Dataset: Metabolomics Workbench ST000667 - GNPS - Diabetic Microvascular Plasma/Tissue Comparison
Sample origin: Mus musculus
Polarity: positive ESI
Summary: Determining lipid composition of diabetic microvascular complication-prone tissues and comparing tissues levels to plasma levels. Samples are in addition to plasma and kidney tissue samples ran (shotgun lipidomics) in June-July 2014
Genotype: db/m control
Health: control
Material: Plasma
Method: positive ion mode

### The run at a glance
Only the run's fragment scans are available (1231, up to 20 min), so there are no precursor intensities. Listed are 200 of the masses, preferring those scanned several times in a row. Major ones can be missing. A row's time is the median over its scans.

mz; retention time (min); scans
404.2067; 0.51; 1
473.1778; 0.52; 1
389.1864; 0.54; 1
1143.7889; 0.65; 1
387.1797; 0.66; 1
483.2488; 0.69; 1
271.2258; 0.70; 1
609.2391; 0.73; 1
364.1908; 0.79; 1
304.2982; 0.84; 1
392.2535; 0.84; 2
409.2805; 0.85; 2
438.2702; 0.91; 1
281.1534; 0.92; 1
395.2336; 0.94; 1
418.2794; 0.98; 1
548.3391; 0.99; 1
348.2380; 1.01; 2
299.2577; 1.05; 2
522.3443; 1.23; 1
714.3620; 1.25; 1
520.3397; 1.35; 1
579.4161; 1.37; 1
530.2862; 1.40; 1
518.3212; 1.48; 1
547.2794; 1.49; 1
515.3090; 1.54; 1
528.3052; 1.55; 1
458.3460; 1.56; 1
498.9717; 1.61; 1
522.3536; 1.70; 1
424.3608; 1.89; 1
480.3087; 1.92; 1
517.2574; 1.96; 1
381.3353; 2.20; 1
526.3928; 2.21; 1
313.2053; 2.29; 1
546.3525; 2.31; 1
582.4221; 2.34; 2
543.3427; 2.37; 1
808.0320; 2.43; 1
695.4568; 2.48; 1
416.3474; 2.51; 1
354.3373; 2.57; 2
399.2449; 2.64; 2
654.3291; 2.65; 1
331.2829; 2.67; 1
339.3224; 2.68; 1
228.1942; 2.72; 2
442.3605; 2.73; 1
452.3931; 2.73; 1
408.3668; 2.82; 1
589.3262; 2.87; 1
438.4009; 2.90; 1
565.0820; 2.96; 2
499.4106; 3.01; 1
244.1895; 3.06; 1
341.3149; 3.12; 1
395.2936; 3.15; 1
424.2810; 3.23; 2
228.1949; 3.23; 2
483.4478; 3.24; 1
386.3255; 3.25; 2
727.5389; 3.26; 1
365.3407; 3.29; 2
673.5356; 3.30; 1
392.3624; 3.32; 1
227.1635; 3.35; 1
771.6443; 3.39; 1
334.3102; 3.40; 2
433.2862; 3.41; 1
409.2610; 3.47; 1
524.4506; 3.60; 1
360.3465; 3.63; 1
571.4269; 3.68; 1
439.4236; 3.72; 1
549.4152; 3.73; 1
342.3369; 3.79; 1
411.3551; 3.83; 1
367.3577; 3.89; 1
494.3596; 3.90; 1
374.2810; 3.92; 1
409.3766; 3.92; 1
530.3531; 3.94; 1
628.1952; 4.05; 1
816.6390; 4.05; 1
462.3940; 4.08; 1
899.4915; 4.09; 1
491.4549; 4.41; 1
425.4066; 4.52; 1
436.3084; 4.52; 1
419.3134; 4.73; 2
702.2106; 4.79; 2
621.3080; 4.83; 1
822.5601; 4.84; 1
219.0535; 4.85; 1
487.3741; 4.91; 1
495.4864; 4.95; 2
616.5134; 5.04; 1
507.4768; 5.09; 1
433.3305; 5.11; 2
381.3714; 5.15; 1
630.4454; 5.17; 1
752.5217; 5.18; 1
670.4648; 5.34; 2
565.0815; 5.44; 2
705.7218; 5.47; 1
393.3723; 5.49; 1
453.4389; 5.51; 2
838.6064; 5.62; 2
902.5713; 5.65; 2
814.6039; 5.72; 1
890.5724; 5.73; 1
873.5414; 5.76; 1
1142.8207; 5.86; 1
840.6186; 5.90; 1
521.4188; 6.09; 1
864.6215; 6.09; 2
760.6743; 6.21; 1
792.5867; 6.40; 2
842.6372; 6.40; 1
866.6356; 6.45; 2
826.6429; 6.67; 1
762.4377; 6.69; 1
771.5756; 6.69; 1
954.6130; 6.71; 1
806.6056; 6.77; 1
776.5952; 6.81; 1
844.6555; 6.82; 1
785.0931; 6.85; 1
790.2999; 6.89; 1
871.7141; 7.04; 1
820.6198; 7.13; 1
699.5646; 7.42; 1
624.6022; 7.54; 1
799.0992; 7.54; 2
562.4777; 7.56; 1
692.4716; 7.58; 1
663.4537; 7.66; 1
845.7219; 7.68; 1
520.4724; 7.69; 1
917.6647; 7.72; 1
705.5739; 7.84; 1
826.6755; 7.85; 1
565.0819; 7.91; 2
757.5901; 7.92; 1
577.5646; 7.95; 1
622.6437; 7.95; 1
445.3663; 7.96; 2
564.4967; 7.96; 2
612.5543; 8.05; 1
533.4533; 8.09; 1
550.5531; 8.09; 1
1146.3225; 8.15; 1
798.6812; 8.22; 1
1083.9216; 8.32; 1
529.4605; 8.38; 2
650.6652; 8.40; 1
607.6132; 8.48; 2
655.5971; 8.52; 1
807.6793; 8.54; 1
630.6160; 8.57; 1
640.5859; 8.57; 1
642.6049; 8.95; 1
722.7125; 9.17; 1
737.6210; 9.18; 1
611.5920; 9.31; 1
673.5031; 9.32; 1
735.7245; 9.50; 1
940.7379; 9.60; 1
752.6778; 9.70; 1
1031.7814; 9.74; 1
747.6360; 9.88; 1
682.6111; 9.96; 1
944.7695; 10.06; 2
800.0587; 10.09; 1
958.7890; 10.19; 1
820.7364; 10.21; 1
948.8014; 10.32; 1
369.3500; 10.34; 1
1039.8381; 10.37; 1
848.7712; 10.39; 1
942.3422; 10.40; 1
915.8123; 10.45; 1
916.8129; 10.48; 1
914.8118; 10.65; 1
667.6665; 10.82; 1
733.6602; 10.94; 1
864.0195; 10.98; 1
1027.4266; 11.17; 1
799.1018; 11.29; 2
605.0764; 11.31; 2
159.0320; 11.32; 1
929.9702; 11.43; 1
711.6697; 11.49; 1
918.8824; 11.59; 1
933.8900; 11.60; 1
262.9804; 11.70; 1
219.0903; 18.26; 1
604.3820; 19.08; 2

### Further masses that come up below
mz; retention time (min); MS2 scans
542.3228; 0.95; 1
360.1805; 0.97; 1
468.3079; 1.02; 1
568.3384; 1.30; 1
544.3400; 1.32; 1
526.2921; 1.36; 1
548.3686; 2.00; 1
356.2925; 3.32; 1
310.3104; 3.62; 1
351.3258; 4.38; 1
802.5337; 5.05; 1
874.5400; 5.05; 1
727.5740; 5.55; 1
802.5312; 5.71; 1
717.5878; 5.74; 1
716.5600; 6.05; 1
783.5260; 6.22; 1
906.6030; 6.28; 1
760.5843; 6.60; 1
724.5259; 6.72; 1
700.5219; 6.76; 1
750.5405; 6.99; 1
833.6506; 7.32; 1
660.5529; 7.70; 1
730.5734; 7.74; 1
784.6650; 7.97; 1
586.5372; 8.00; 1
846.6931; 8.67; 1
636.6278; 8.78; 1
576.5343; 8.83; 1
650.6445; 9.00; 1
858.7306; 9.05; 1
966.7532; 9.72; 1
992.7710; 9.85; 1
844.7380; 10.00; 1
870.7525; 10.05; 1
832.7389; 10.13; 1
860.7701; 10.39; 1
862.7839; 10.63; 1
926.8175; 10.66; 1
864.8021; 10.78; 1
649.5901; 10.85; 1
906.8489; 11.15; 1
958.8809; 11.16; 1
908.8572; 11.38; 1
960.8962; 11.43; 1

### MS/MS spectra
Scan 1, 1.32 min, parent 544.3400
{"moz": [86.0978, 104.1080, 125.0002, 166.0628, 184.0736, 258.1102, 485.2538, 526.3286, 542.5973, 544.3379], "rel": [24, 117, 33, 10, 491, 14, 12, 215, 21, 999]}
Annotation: Lipid: LPC 20:4 (C28H50NO7P, [M+H]+). The chain is known only by its carbons and double bonds.
Peak formulas, by exact mass: 104.1080 = C5H14NO+; 125.0002 = C2H6O4P+; 184.0736 = C5H15NO4P+; 526.3286 = C28H49NO6P+ (H2O lost); 544.3379 = C28H51NO7P+ precursor

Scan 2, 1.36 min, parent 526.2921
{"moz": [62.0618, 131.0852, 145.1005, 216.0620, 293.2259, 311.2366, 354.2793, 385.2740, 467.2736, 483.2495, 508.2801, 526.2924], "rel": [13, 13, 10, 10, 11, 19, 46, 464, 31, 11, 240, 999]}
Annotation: Level 3: LPE 22:6 | C27H44NO7P | [M+H]+. The chain is known only by its carbons and double bonds.
Peak formulas, by exact mass: 385.2740 = C25H37O3+; 508.2801 = C27H43NO6P+ (H2O lost); 526.2924 = C27H45NO7P+ precursor

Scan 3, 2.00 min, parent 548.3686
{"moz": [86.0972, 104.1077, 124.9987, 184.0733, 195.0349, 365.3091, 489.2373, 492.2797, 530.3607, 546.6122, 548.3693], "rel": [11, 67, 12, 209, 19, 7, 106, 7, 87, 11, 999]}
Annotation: [M+H]+ of LPC 20:2, C28H54NO7P (rule-based lipid annotation).
Peak formulas, by exact mass: 86.0972 = C5H12N+; 104.1077 = C5H14NO+; 184.0733 = C5H15NO4P+; 530.3607 = C28H53NO6P+ (H2O lost); 548.3693 = C28H55NO7P+ precursor

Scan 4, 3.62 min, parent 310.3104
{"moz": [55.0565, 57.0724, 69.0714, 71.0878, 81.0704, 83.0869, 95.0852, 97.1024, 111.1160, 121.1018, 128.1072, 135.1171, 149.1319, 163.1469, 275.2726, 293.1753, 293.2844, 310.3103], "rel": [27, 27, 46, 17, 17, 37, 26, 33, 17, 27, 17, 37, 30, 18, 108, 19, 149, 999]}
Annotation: Tentatively the lipid FA 20:1 amide (C20H39NO, [M+H]+). Confidence 0.61.
Peak formulas, by exact mass: 81.0704 = C6H9+; 95.0852 = C7H11+; 97.1024 = C7H13+; 111.1160 = C8H15+; 121.1018 = C9H13+; 128.1072 = C7H14NO+; 135.1171 = C10H15+; 149.1319 = C11H17+; 275.2726 = C20H35+ (H2O + NH3 lost); 293.2844 = C20H37O+ (NH3 lost); 310.3103 = C20H40NO+ precursor

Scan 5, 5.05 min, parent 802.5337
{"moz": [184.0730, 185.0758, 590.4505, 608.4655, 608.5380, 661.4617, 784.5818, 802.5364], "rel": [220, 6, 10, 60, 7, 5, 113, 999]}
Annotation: [M+H]+ of PC 38:8, C46H76NO8P (rule-based lipid annotation).
Peak formulas, by exact mass: 184.0730 = C5H15NO4P+; 802.5364 = C46H77NO8P+ precursor

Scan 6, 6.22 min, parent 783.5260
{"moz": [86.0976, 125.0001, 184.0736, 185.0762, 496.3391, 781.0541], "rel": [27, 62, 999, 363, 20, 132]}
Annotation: Likely the lipid PC 34:6;O (C42H72NO9P, [M+NH4]+). Confidence 0.74.
Peak formulas, by exact mass: 125.0001 = C2H6O4P+; 184.0736 = C5H15NO4P+

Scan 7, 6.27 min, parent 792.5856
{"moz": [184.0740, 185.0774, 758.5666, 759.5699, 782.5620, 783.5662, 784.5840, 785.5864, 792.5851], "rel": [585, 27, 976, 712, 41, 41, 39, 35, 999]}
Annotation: Lipid: PC O-38:6 (C46H82NO7P, [M+H]+).
Peak formulas, by exact mass: 184.0740 = C5H15NO4P+; 758.5666 = C46H79O6P+•; 792.5851 = C46H83NO7P+ precursor

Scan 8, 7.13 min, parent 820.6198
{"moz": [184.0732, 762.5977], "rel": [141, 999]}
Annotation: Likely the lipid PC O-40:6 (C48H86NO7P, [M+H]+). Confidence 0.81.
Peak formulas, by exact mass: 184.0732 = C5H15NO4P+; 762.5977 = C46H83O6P+•

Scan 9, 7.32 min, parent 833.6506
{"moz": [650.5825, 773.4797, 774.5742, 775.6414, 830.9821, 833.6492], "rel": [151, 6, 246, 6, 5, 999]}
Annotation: Lipid SM 42:3;O2 (C47H91N2O6P, [M+Na]+); chains and positions are not fixed. Confidence 0.97.
Peak formulas, by exact mass: 774.5742 = C44H82NNaO6P+ (C3H9N lost); 833.6492 = C47H91N2NaO6P+ precursor

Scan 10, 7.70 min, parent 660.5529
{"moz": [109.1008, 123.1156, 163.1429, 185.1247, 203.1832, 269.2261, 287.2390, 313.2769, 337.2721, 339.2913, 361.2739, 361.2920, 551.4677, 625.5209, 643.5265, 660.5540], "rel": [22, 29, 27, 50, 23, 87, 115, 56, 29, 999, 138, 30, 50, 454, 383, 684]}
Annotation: Lipid: DG 18:1_20:4 (C41H70O5, [M+NH4]+).
Peak formulas, by exact mass: 269.2261 = C20H29+; 287.2390 = C20H31O+; 339.2913 = C21H39O3+; 361.2739 = C23H37O3+; 551.4677 = C34H63O5+; 625.5209 = C41H69O4+ (H2O + NH3 lost); 643.5265 = C41H71O5+ (NH3 lost); 660.5540 = C41H74NO5+ precursor

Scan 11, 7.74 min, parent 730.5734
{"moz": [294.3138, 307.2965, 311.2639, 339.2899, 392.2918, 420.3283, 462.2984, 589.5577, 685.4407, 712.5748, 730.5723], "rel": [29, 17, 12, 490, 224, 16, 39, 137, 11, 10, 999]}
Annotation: Tentatively the lipid PE O-36:2 (C41H80NO7P, [M+H]+). Confidence 0.54.
Peak formulas, by exact mass: 339.2899 = C21H39O3+; 392.2918 = C20H43NO4P+; 462.2984 = C23H45NO6P+; 589.5577 = C39H73O3+; 730.5723 = C41H81NO7P+ precursor

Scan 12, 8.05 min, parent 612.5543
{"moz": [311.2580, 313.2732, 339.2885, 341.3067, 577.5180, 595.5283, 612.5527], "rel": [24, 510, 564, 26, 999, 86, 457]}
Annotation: Lipid: DG 16:0_18:1 (C37H70O5, [M+NH4]+). Double-bond positions are not determined.
Peak formulas, by exact mass: 313.2732 = C19H37O3+; 339.2885 = C21H39O3+; 577.5180 = C37H69O4+ (H2O + NH3 lost); 595.5283 = C37H71O5+ (NH3 lost); 612.5527 = C37H74NO5+ precursor

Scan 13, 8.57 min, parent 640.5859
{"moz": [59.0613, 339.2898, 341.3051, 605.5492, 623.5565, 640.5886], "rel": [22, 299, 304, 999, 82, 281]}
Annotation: DG 18:0_18:1, C39H74O5, [M+NH4]+; diacylglycerol by its class-specific fragments.
Peak formulas, by exact mass: 339.2898 = C21H39O3+; 341.3051 = C21H41O3+; 605.5492 = C39H73O4+ (H2O + NH3 lost); 640.5886 = C39H78NO5+ precursor

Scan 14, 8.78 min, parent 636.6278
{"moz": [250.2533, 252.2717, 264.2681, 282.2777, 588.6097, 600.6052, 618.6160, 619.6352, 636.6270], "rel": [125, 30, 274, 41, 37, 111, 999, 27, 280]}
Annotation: Tentatively the lipid Cer 41:1;O2 (C41H81NO3, [M+H]+). Confidence 0.55.
Peak formulas, by exact mass: 250.2533 = C17H32N+; 264.2681 = C18H34N+; 600.6052 = C41H78NO+ (2 H2O lost); 618.6160 = C41H80NO2+ (H2O lost); 636.6270 = C41H82NO3+ precursor

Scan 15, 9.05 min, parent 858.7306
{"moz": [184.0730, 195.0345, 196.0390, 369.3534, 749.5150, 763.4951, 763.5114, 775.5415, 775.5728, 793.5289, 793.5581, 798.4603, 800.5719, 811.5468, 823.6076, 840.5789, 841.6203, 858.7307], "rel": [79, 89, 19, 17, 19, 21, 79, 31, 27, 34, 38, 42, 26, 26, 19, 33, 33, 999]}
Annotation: Level 3: PC O-42:1 | C50H100NO7P | [M+H]+.
Peak formulas, by exact mass: 184.0730 = C5H15NO4P+; 369.3534 = C27H45+; 858.7307 = C50H101NO7P+ precursor

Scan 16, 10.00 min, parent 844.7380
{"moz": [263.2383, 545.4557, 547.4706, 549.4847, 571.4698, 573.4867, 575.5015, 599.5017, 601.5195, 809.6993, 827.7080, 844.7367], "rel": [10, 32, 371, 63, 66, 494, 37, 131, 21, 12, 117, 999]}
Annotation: Lipid: TG 50:4 (C53H94O6, [M+NH4]+). Only the total of carbons and double bonds is known.
Peak formulas, by exact mass: 545.4557 = C35H61O4+; 547.4706 = C35H63O4+; 571.4698 = C37H63O4+; 573.4867 = C37H65O4+; 575.5015 = C37H67O4+; 599.5017 = C39H67O4+; 601.5195 = C39H69O4+; 844.7367 = C53H98NO6+ precursor

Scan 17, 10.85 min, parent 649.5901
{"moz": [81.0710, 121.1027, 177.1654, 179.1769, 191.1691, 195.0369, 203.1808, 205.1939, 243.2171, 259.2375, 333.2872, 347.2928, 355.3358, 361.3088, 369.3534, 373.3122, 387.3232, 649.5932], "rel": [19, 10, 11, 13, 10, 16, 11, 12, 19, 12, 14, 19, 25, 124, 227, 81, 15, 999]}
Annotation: Tentatively the lipid CE 18:2 (C45H76O2, [M+H]+). Confidence 0.54.
Peak formulas, by exact mass: 81.0710 = C6H9+; 203.1808 = C15H23+; 347.2928 = C23H39O2+; 355.3358 = C26H43+; 361.3088 = C24H41O2+; 369.3534 = C27H45+; 373.3122 = C25H41O2+; 649.5932 = C45H77O2+ precursor

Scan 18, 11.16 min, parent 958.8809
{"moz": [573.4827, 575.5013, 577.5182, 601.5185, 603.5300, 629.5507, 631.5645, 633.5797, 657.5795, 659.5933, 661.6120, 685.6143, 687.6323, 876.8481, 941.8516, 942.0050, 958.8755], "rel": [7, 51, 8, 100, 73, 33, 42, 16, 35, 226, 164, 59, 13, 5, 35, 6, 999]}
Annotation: Level 3: TG 58:3 | C61H112O6 | [M+NH4]+. Sum composition; the individual chains are not resolved.
Peak formulas, by exact mass: 575.5013 = C37H67O4+; 601.5185 = C39H69O4+; 629.5507 = C41H73O4+; 631.5645 = C41H75O4+; 633.5797 = C41H77O4+; 657.5795 = C43H77O4+; 661.6120 = C43H81O4+; 685.6143 = C45H81O4+; 687.6323 = C45H83O4+; 941.8516 = C61H113O6+ (NH3 lost); 958.8755 = C61H116NO6+ precursor

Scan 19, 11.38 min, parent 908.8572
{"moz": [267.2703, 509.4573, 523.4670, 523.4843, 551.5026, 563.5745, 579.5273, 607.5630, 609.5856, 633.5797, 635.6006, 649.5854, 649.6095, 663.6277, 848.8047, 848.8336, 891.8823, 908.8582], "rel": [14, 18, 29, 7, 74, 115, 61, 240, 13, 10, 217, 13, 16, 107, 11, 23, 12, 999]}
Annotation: Tentative: TG 54:0 (C57H110O6, [M+NH4]+). Sum composition; the individual chains are not resolved. (triacylglycerol).
Peak formulas, by exact mass: 267.2703 = C18H35O+; 551.5026 = C35H67O4+; 607.5630 = C39H75O4+; 635.6006 = C41H79O4+; 663.6277 = C43H83O4+; 908.8582 = C57H114NO6+ precursor

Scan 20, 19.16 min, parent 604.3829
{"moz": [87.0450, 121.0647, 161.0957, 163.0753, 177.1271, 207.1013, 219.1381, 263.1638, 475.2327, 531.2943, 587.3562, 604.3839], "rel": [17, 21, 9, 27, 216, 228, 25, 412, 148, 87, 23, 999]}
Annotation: Cc1cc(CCC(=O)OCCOCCOCCOC(=O)CCc2cc(C)c(O)c(C(C)(C)C)c2)cc(C(C)(C)C)c1O or a close isomer (C34H50O8, [M+NH4]+). Confidence 0.96. Likely class: Benzene and substituted derivatives.
Candidates for C34H50O8 [M+NH4]+, with the chance of each: Cc1cc(CCC(=O)OCCOCCOCCOC(=O)CCc2cc(C)c(O)c(C(C)(C)C)c2)cc(C(C)(C)C)c1O: 0.40; Cc1cc(O)c(C(C)(C)C)cc1CCC(=O)OCCOCCOCCOC(=O)CCc1cc(C(C)(C)C)c(O)cc1C: 0.05; other: 0.55
Peak formulas, by exact mass: 87.0450 = C4H7O2+; 121.0647 = C8H9O+; 163.0753 = C10H11O2+; 177.1271 = C12H17O+; 207.1013 = C12H15O3+; 219.1381 = C14H19O2+; 263.1638 = C16H23O3+; 475.2327 = C26H35O8+; 531.2943 = C30H43O8+ (C4H11N lost); 587.3562 = C34H51O8+ (NH3 lost); 604.3839 = C34H54NO8+ precursor

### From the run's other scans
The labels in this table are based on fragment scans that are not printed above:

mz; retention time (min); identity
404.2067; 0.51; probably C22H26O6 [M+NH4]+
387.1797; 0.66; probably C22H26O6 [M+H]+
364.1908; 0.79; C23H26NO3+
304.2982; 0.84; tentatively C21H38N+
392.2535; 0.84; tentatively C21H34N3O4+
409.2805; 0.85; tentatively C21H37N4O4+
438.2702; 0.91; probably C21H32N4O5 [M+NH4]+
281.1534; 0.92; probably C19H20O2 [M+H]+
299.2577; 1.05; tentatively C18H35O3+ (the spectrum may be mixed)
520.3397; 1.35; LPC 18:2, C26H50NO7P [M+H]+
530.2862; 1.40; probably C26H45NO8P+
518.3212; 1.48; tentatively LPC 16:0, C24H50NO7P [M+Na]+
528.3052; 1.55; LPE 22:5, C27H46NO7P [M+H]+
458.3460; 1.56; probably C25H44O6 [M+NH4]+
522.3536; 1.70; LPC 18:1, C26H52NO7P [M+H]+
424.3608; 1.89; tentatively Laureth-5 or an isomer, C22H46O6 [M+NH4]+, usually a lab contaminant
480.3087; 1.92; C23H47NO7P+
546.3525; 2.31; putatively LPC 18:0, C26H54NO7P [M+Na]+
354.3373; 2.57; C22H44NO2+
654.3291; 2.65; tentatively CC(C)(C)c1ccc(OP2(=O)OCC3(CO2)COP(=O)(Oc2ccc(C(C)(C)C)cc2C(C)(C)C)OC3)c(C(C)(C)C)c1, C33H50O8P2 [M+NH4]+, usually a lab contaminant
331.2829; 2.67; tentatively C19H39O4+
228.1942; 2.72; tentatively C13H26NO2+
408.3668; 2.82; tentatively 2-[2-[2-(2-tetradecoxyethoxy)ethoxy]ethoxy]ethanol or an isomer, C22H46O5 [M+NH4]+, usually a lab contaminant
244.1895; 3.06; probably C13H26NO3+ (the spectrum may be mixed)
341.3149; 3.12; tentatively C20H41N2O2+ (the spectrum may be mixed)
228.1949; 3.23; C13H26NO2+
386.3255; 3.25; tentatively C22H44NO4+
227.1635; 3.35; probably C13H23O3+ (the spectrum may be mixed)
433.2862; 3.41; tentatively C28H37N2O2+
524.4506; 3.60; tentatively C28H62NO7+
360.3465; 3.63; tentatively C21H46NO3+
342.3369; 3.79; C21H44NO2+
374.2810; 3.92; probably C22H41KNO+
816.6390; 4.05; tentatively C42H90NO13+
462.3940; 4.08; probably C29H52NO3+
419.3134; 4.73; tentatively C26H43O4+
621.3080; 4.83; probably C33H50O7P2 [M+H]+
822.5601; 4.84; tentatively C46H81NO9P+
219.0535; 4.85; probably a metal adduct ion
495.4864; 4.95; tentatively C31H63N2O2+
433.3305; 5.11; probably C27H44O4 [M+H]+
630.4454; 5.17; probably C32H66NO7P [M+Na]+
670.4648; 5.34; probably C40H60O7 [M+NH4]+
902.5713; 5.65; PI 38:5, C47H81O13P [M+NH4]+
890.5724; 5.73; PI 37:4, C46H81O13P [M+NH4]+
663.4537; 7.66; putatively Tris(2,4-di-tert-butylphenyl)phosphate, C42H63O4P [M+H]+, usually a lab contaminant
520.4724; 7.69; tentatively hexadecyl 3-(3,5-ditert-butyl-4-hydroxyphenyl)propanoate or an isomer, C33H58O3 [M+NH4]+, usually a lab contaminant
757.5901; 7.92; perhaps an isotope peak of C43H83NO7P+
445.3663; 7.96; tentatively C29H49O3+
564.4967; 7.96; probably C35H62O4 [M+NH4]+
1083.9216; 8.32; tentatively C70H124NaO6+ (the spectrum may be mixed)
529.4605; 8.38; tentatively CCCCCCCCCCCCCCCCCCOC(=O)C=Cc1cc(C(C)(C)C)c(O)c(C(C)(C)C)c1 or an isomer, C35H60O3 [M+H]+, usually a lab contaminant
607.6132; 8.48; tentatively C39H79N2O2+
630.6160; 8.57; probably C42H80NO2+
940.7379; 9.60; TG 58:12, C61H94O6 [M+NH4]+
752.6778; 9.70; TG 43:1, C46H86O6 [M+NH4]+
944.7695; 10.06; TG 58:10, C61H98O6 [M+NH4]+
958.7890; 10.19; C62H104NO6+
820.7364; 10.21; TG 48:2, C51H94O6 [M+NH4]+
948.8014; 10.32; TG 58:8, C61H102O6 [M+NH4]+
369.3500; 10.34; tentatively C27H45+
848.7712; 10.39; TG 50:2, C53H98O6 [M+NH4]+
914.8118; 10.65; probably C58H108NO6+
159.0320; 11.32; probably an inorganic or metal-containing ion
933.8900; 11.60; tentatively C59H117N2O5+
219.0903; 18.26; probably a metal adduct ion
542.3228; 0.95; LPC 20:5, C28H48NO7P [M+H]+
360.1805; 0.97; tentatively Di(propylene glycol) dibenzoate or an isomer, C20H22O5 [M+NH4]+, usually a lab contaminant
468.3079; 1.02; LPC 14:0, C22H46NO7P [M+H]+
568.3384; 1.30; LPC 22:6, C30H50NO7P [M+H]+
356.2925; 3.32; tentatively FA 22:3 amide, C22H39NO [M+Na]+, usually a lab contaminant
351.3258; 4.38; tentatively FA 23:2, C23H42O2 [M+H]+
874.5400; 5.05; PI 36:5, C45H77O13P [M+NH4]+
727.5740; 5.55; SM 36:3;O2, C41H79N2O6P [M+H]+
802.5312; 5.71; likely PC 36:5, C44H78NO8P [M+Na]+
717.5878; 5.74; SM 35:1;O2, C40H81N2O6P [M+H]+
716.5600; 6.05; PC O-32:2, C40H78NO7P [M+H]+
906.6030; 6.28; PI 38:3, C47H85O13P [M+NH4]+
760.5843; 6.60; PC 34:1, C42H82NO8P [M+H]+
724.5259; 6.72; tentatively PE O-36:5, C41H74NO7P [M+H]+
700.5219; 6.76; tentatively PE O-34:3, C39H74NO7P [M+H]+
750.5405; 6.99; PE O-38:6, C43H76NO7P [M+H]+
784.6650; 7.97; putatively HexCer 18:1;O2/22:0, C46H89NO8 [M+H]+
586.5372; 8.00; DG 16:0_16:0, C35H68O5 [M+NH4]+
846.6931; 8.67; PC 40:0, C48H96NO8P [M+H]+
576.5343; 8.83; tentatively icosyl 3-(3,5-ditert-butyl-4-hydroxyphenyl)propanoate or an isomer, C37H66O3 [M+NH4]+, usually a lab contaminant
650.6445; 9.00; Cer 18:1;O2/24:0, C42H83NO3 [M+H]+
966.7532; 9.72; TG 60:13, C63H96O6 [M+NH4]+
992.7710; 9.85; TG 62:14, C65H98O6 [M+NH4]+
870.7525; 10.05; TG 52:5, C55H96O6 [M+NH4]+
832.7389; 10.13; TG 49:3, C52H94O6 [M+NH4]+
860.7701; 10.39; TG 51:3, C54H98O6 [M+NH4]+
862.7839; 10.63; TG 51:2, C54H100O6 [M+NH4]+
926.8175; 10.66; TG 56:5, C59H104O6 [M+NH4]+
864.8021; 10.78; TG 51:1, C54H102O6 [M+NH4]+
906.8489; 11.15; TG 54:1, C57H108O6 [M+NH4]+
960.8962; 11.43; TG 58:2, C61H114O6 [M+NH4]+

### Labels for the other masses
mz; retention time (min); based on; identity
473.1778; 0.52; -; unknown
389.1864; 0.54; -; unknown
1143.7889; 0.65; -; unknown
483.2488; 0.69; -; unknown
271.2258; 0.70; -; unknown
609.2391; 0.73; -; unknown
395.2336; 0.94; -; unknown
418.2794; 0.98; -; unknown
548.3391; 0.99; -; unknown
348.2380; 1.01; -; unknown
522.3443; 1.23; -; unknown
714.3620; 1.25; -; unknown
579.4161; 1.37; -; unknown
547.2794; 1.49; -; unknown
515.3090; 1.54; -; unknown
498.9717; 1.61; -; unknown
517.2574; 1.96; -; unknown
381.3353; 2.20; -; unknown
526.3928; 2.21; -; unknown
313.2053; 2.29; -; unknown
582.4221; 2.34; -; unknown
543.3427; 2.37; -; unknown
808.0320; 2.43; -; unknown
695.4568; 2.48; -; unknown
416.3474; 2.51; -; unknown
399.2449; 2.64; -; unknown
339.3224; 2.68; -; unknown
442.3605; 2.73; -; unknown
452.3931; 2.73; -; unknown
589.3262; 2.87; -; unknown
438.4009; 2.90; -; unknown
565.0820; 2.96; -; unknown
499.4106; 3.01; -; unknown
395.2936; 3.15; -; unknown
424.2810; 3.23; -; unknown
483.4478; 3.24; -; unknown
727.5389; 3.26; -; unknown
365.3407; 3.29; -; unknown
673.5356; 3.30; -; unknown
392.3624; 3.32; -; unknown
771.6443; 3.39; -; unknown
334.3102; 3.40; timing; probably [M+H]+ of the molecule that gives 356.2925 (tentatively FA 22:3 amide), usually a lab contaminant
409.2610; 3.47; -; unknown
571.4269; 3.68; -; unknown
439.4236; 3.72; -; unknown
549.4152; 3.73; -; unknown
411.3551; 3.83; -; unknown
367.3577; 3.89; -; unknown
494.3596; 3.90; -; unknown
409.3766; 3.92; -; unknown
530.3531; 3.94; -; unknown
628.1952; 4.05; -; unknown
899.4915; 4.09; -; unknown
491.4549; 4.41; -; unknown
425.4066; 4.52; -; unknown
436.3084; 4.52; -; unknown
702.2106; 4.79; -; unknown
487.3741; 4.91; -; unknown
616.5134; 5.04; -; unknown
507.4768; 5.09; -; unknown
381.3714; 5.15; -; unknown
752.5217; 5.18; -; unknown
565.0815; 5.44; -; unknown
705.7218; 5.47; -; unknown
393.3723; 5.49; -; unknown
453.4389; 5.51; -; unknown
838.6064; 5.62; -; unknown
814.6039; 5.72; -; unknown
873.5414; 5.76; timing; probably [M+H]+ of the molecule that gives 890.5724 (PI 37:4)
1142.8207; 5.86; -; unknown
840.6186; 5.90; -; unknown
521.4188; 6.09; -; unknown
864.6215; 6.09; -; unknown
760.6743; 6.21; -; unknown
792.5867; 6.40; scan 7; PC O-38:6, C46H82NO7P [M+H]+
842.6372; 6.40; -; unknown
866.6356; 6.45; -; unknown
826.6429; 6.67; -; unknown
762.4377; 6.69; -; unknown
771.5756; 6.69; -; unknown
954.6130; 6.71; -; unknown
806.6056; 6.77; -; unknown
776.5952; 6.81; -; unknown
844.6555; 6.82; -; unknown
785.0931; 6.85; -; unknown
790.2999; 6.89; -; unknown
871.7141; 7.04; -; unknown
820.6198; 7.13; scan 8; likely PC O-40:6, C48H86NO7P [M+H]+
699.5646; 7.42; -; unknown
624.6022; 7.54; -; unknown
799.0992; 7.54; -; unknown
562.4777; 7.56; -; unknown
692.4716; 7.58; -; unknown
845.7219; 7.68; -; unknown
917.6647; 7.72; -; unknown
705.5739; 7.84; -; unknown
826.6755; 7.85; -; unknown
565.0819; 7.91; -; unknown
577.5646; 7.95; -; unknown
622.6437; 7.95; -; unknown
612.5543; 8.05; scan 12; DG 16:0_18:1, C37H70O5 [M+NH4]+
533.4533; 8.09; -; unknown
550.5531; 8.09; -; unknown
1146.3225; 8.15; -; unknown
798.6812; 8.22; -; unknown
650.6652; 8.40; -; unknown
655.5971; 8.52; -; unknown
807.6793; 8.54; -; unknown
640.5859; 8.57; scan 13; DG 18:0_18:1, C39H74O5 [M+NH4]+
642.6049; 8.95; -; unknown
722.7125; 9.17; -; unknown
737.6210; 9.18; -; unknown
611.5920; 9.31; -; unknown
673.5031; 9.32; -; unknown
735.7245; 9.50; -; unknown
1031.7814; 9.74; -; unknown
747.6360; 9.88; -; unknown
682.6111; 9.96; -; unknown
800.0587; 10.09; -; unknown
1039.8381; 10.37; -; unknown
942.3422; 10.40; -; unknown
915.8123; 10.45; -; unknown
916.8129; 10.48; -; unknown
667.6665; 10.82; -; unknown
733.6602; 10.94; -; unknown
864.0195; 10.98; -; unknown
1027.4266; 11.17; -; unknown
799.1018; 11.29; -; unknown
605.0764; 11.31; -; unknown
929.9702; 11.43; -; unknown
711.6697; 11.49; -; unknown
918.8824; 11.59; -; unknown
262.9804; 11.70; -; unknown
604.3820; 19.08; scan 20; Cc1cc(CCC(=O)OCCOCCOCCOC(=O)CCc2cc(C)c(O)c(C(C)(C)C)c2)cc(C(C)(C)C)c1O or an isomer, C34H50O8 [M+NH4]+, usually a lab contaminant
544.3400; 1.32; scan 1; LPC 20:4, C28H50NO7P [M+H]+
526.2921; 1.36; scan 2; LPE 22:6, C27H44NO7P [M+H]+
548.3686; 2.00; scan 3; LPC 20:2, C28H54NO7P [M+H]+
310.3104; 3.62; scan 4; tentatively FA 20:1 amide, C20H39NO [M+H]+
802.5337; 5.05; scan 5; PC 38:8, C46H76NO8P [M+H]+
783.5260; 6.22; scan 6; likely PC 34:6;O, C42H72NO9P [M+NH4]+
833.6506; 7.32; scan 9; SM 42:3;O2, C47H91N2O6P [M+Na]+
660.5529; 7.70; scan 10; DG 18:1_20:4, C41H70O5 [M+NH4]+
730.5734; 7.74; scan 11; tentatively PE O-36:2, C41H80NO7P [M+H]+
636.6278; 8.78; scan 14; tentatively Cer 41:1;O2, C41H81NO3 [M+H]+
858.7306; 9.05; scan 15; PC O-42:1, C50H100NO7P [M+H]+
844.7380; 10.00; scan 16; TG 50:4, C53H94O6 [M+NH4]+
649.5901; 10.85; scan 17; tentatively CE 18:2, C45H76O2 [M+H]+
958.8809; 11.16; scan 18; TG 58:3, C61H112O6 [M+NH4]+
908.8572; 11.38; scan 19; tentatively TG 54:0 or an isomer, C57H110O6 [M+NH4]+

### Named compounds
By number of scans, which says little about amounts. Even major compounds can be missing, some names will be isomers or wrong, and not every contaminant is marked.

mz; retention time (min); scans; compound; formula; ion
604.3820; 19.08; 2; Cc1cc(CCC(=O)OCCOCCOCCOC(=O)CCc2cc(C)c(O)c(C(C)(C)C)c2)cc(C(C)(C)C)c1O or an isomer, usually a lab contaminant; C34H50O8; [M+NH4]+
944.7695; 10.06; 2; TG 58:10; C61H98O6; [M+NH4]+
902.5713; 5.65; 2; PI 38:5; C47H81O13P; [M+NH4]+
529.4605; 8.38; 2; tentatively CCCCCCCCCCCCCCCCCCOC(=O)C=Cc1cc(C(C)(C)C)c(O)c(C(C)(C)C)c1 or an isomer, usually a lab contaminant; C35H60O3; [M+H]+
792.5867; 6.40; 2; PC O-38:6; C46H82NO7P; [M+H]+
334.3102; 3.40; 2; tentatively FA 22:3 amide, usually a lab contaminant; C22H39NO; probably [M+H]+
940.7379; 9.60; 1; TG 58:12; C61H94O6; [M+NH4]+
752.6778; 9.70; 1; TG 43:1; C46H86O6; [M+NH4]+
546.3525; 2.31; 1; putatively LPC 18:0; C26H54NO7P; [M+Na]+
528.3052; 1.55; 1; LPE 22:5; C27H46NO7P; [M+H]+
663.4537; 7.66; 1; putatively Tris(2,4-di-tert-butylphenyl)phosphate, usually a lab contaminant; C42H63O4P; [M+H]+
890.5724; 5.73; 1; PI 37:4; C46H81O13P; [M+NH4]+
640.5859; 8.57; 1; DG 18:0_18:1; C39H74O5; [M+NH4]+
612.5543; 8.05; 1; DG 16:0_18:1; C37H70O5; [M+NH4]+
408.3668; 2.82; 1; tentatively 2-[2-[2-(2-tetradecoxyethoxy)ethoxy]ethoxy]ethanol or an isomer, usually a lab contaminant; C22H46O5; [M+NH4]+
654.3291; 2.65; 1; tentatively CC(C)(C)c1ccc(OP2(=O)OCC3(CO2)COP(=O)(Oc2ccc(C(C)(C)C)cc2C(C)(C)C)OC3)c(C(C)(C)C)c1, usually a lab contaminant; C33H50O8P2; [M+NH4]+
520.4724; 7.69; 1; tentatively hexadecyl 3-(3,5-ditert-butyl-4-hydroxyphenyl)propanoate or an isomer, usually a lab contaminant; C33H58O3; [M+NH4]+
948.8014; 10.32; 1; TG 58:8; C61H102O6; [M+NH4]+
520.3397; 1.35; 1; LPC 18:2; C26H50NO7P; [M+H]+
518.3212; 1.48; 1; tentatively LPC 16:0; C24H50NO7P; [M+Na]+
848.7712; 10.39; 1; TG 50:2; C53H98O6; [M+NH4]+
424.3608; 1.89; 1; tentatively Laureth-5 or an isomer, usually a lab contaminant; C22H46O6; [M+NH4]+
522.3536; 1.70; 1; LPC 18:1; C26H52NO7P; [M+H]+
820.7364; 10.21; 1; TG 48:2; C51H94O6; [M+NH4]+
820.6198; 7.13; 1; likely PC O-40:6; C48H86NO7P; [M+H]+
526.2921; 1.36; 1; LPE 22:6; C27H44NO7P; [M+H]+
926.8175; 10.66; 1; TG 56:5; C59H104O6; [M+NH4]+
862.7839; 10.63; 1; TG 51:2; C54H100O6; [M+NH4]+
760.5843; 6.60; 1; PC 34:1; C42H82NO8P; [M+H]+
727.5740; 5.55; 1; SM 36:3;O2; C41H79N2O6P; [M+H]+
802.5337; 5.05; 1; PC 38:8; C46H76NO8P; [M+H]+
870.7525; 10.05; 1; TG 52:5; C55H96O6; [M+NH4]+
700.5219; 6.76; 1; tentatively PE O-34:3; C39H74NO7P; [M+H]+
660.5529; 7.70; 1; DG 18:1_20:4; C41H70O5; [M+NH4]+
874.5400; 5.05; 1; PI 36:5; C45H77O13P; [M+NH4]+
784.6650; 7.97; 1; putatively HexCer 18:1;O2/22:0; C46H89NO8; [M+H]+
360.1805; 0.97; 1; tentatively Di(propylene glycol) dibenzoate or an isomer, usually a lab contaminant; C20H22O5; [M+NH4]+
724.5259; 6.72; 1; tentatively PE O-36:5; C41H74NO7P; [M+H]+
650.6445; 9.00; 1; Cer 18:1;O2/24:0; C42H83NO3; [M+H]+
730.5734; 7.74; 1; tentatively PE O-36:2; C41H80NO7P; [M+H]+
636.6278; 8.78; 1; tentatively Cer 41:1;O2; C41H81NO3; [M+H]+
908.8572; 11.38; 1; tentatively TG 54:0 or an isomer; C57H110O6; [M+NH4]+
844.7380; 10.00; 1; TG 50:4; C53H94O6; [M+NH4]+
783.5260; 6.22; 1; likely PC 34:6;O; C42H72NO9P; [M+NH4]+
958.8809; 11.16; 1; TG 58:3; C61H112O6; [M+NH4]+
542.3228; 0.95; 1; LPC 20:5; C28H48NO7P; [M+H]+
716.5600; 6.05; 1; PC O-32:2; C40H78NO7P; [M+H]+
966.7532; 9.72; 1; TG 60:13; C63H96O6; [M+NH4]+
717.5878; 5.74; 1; SM 35:1;O2; C40H81N2O6P; [M+H]+
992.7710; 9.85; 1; TG 62:14; C65H98O6; [M+NH4]+
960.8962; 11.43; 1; TG 58:2; C61H114O6; [M+NH4]+
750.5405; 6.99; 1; PE O-38:6; C43H76NO7P; [M+H]+
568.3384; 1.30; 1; LPC 22:6; C30H50NO7P; [M+H]+
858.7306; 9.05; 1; PC O-42:1; C50H100NO7P; [M+H]+
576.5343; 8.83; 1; tentatively icosyl 3-(3,5-ditert-butyl-4-hydroxyphenyl)propanoate or an isomer, usually a lab contaminant; C37H66O3; [M+NH4]+
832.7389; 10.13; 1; TG 49:3; C52H94O6; [M+NH4]+
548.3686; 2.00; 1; LPC 20:2; C28H54NO7P; [M+H]+
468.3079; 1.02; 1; LPC 14:0; C22H46NO7P; [M+H]+
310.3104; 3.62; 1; tentatively FA 20:1 amide; C20H39NO; [M+H]+
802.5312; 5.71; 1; likely PC 36:5; C44H78NO8P; [M+Na]+
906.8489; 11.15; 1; TG 54:1; C57H108O6; [M+NH4]+
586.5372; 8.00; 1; DG 16:0_16:0; C35H68O5; [M+NH4]+
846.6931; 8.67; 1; PC 40:0; C48H96NO8P; [M+H]+
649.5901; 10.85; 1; tentatively CE 18:2; C45H76O2; [M+H]+
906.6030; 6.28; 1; PI 38:3; C47H85O13P; [M+NH4]+
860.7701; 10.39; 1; TG 51:3; C54H98O6; [M+NH4]+
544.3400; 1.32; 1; LPC 20:4; C28H50NO7P; [M+H]+
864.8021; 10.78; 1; TG 51:1; C54H102O6; [M+NH4]+
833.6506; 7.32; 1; SM 42:3;O2; C47H91N2O6P; [M+Na]+
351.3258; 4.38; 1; tentatively FA 23:2; C23H42O2; [M+H]+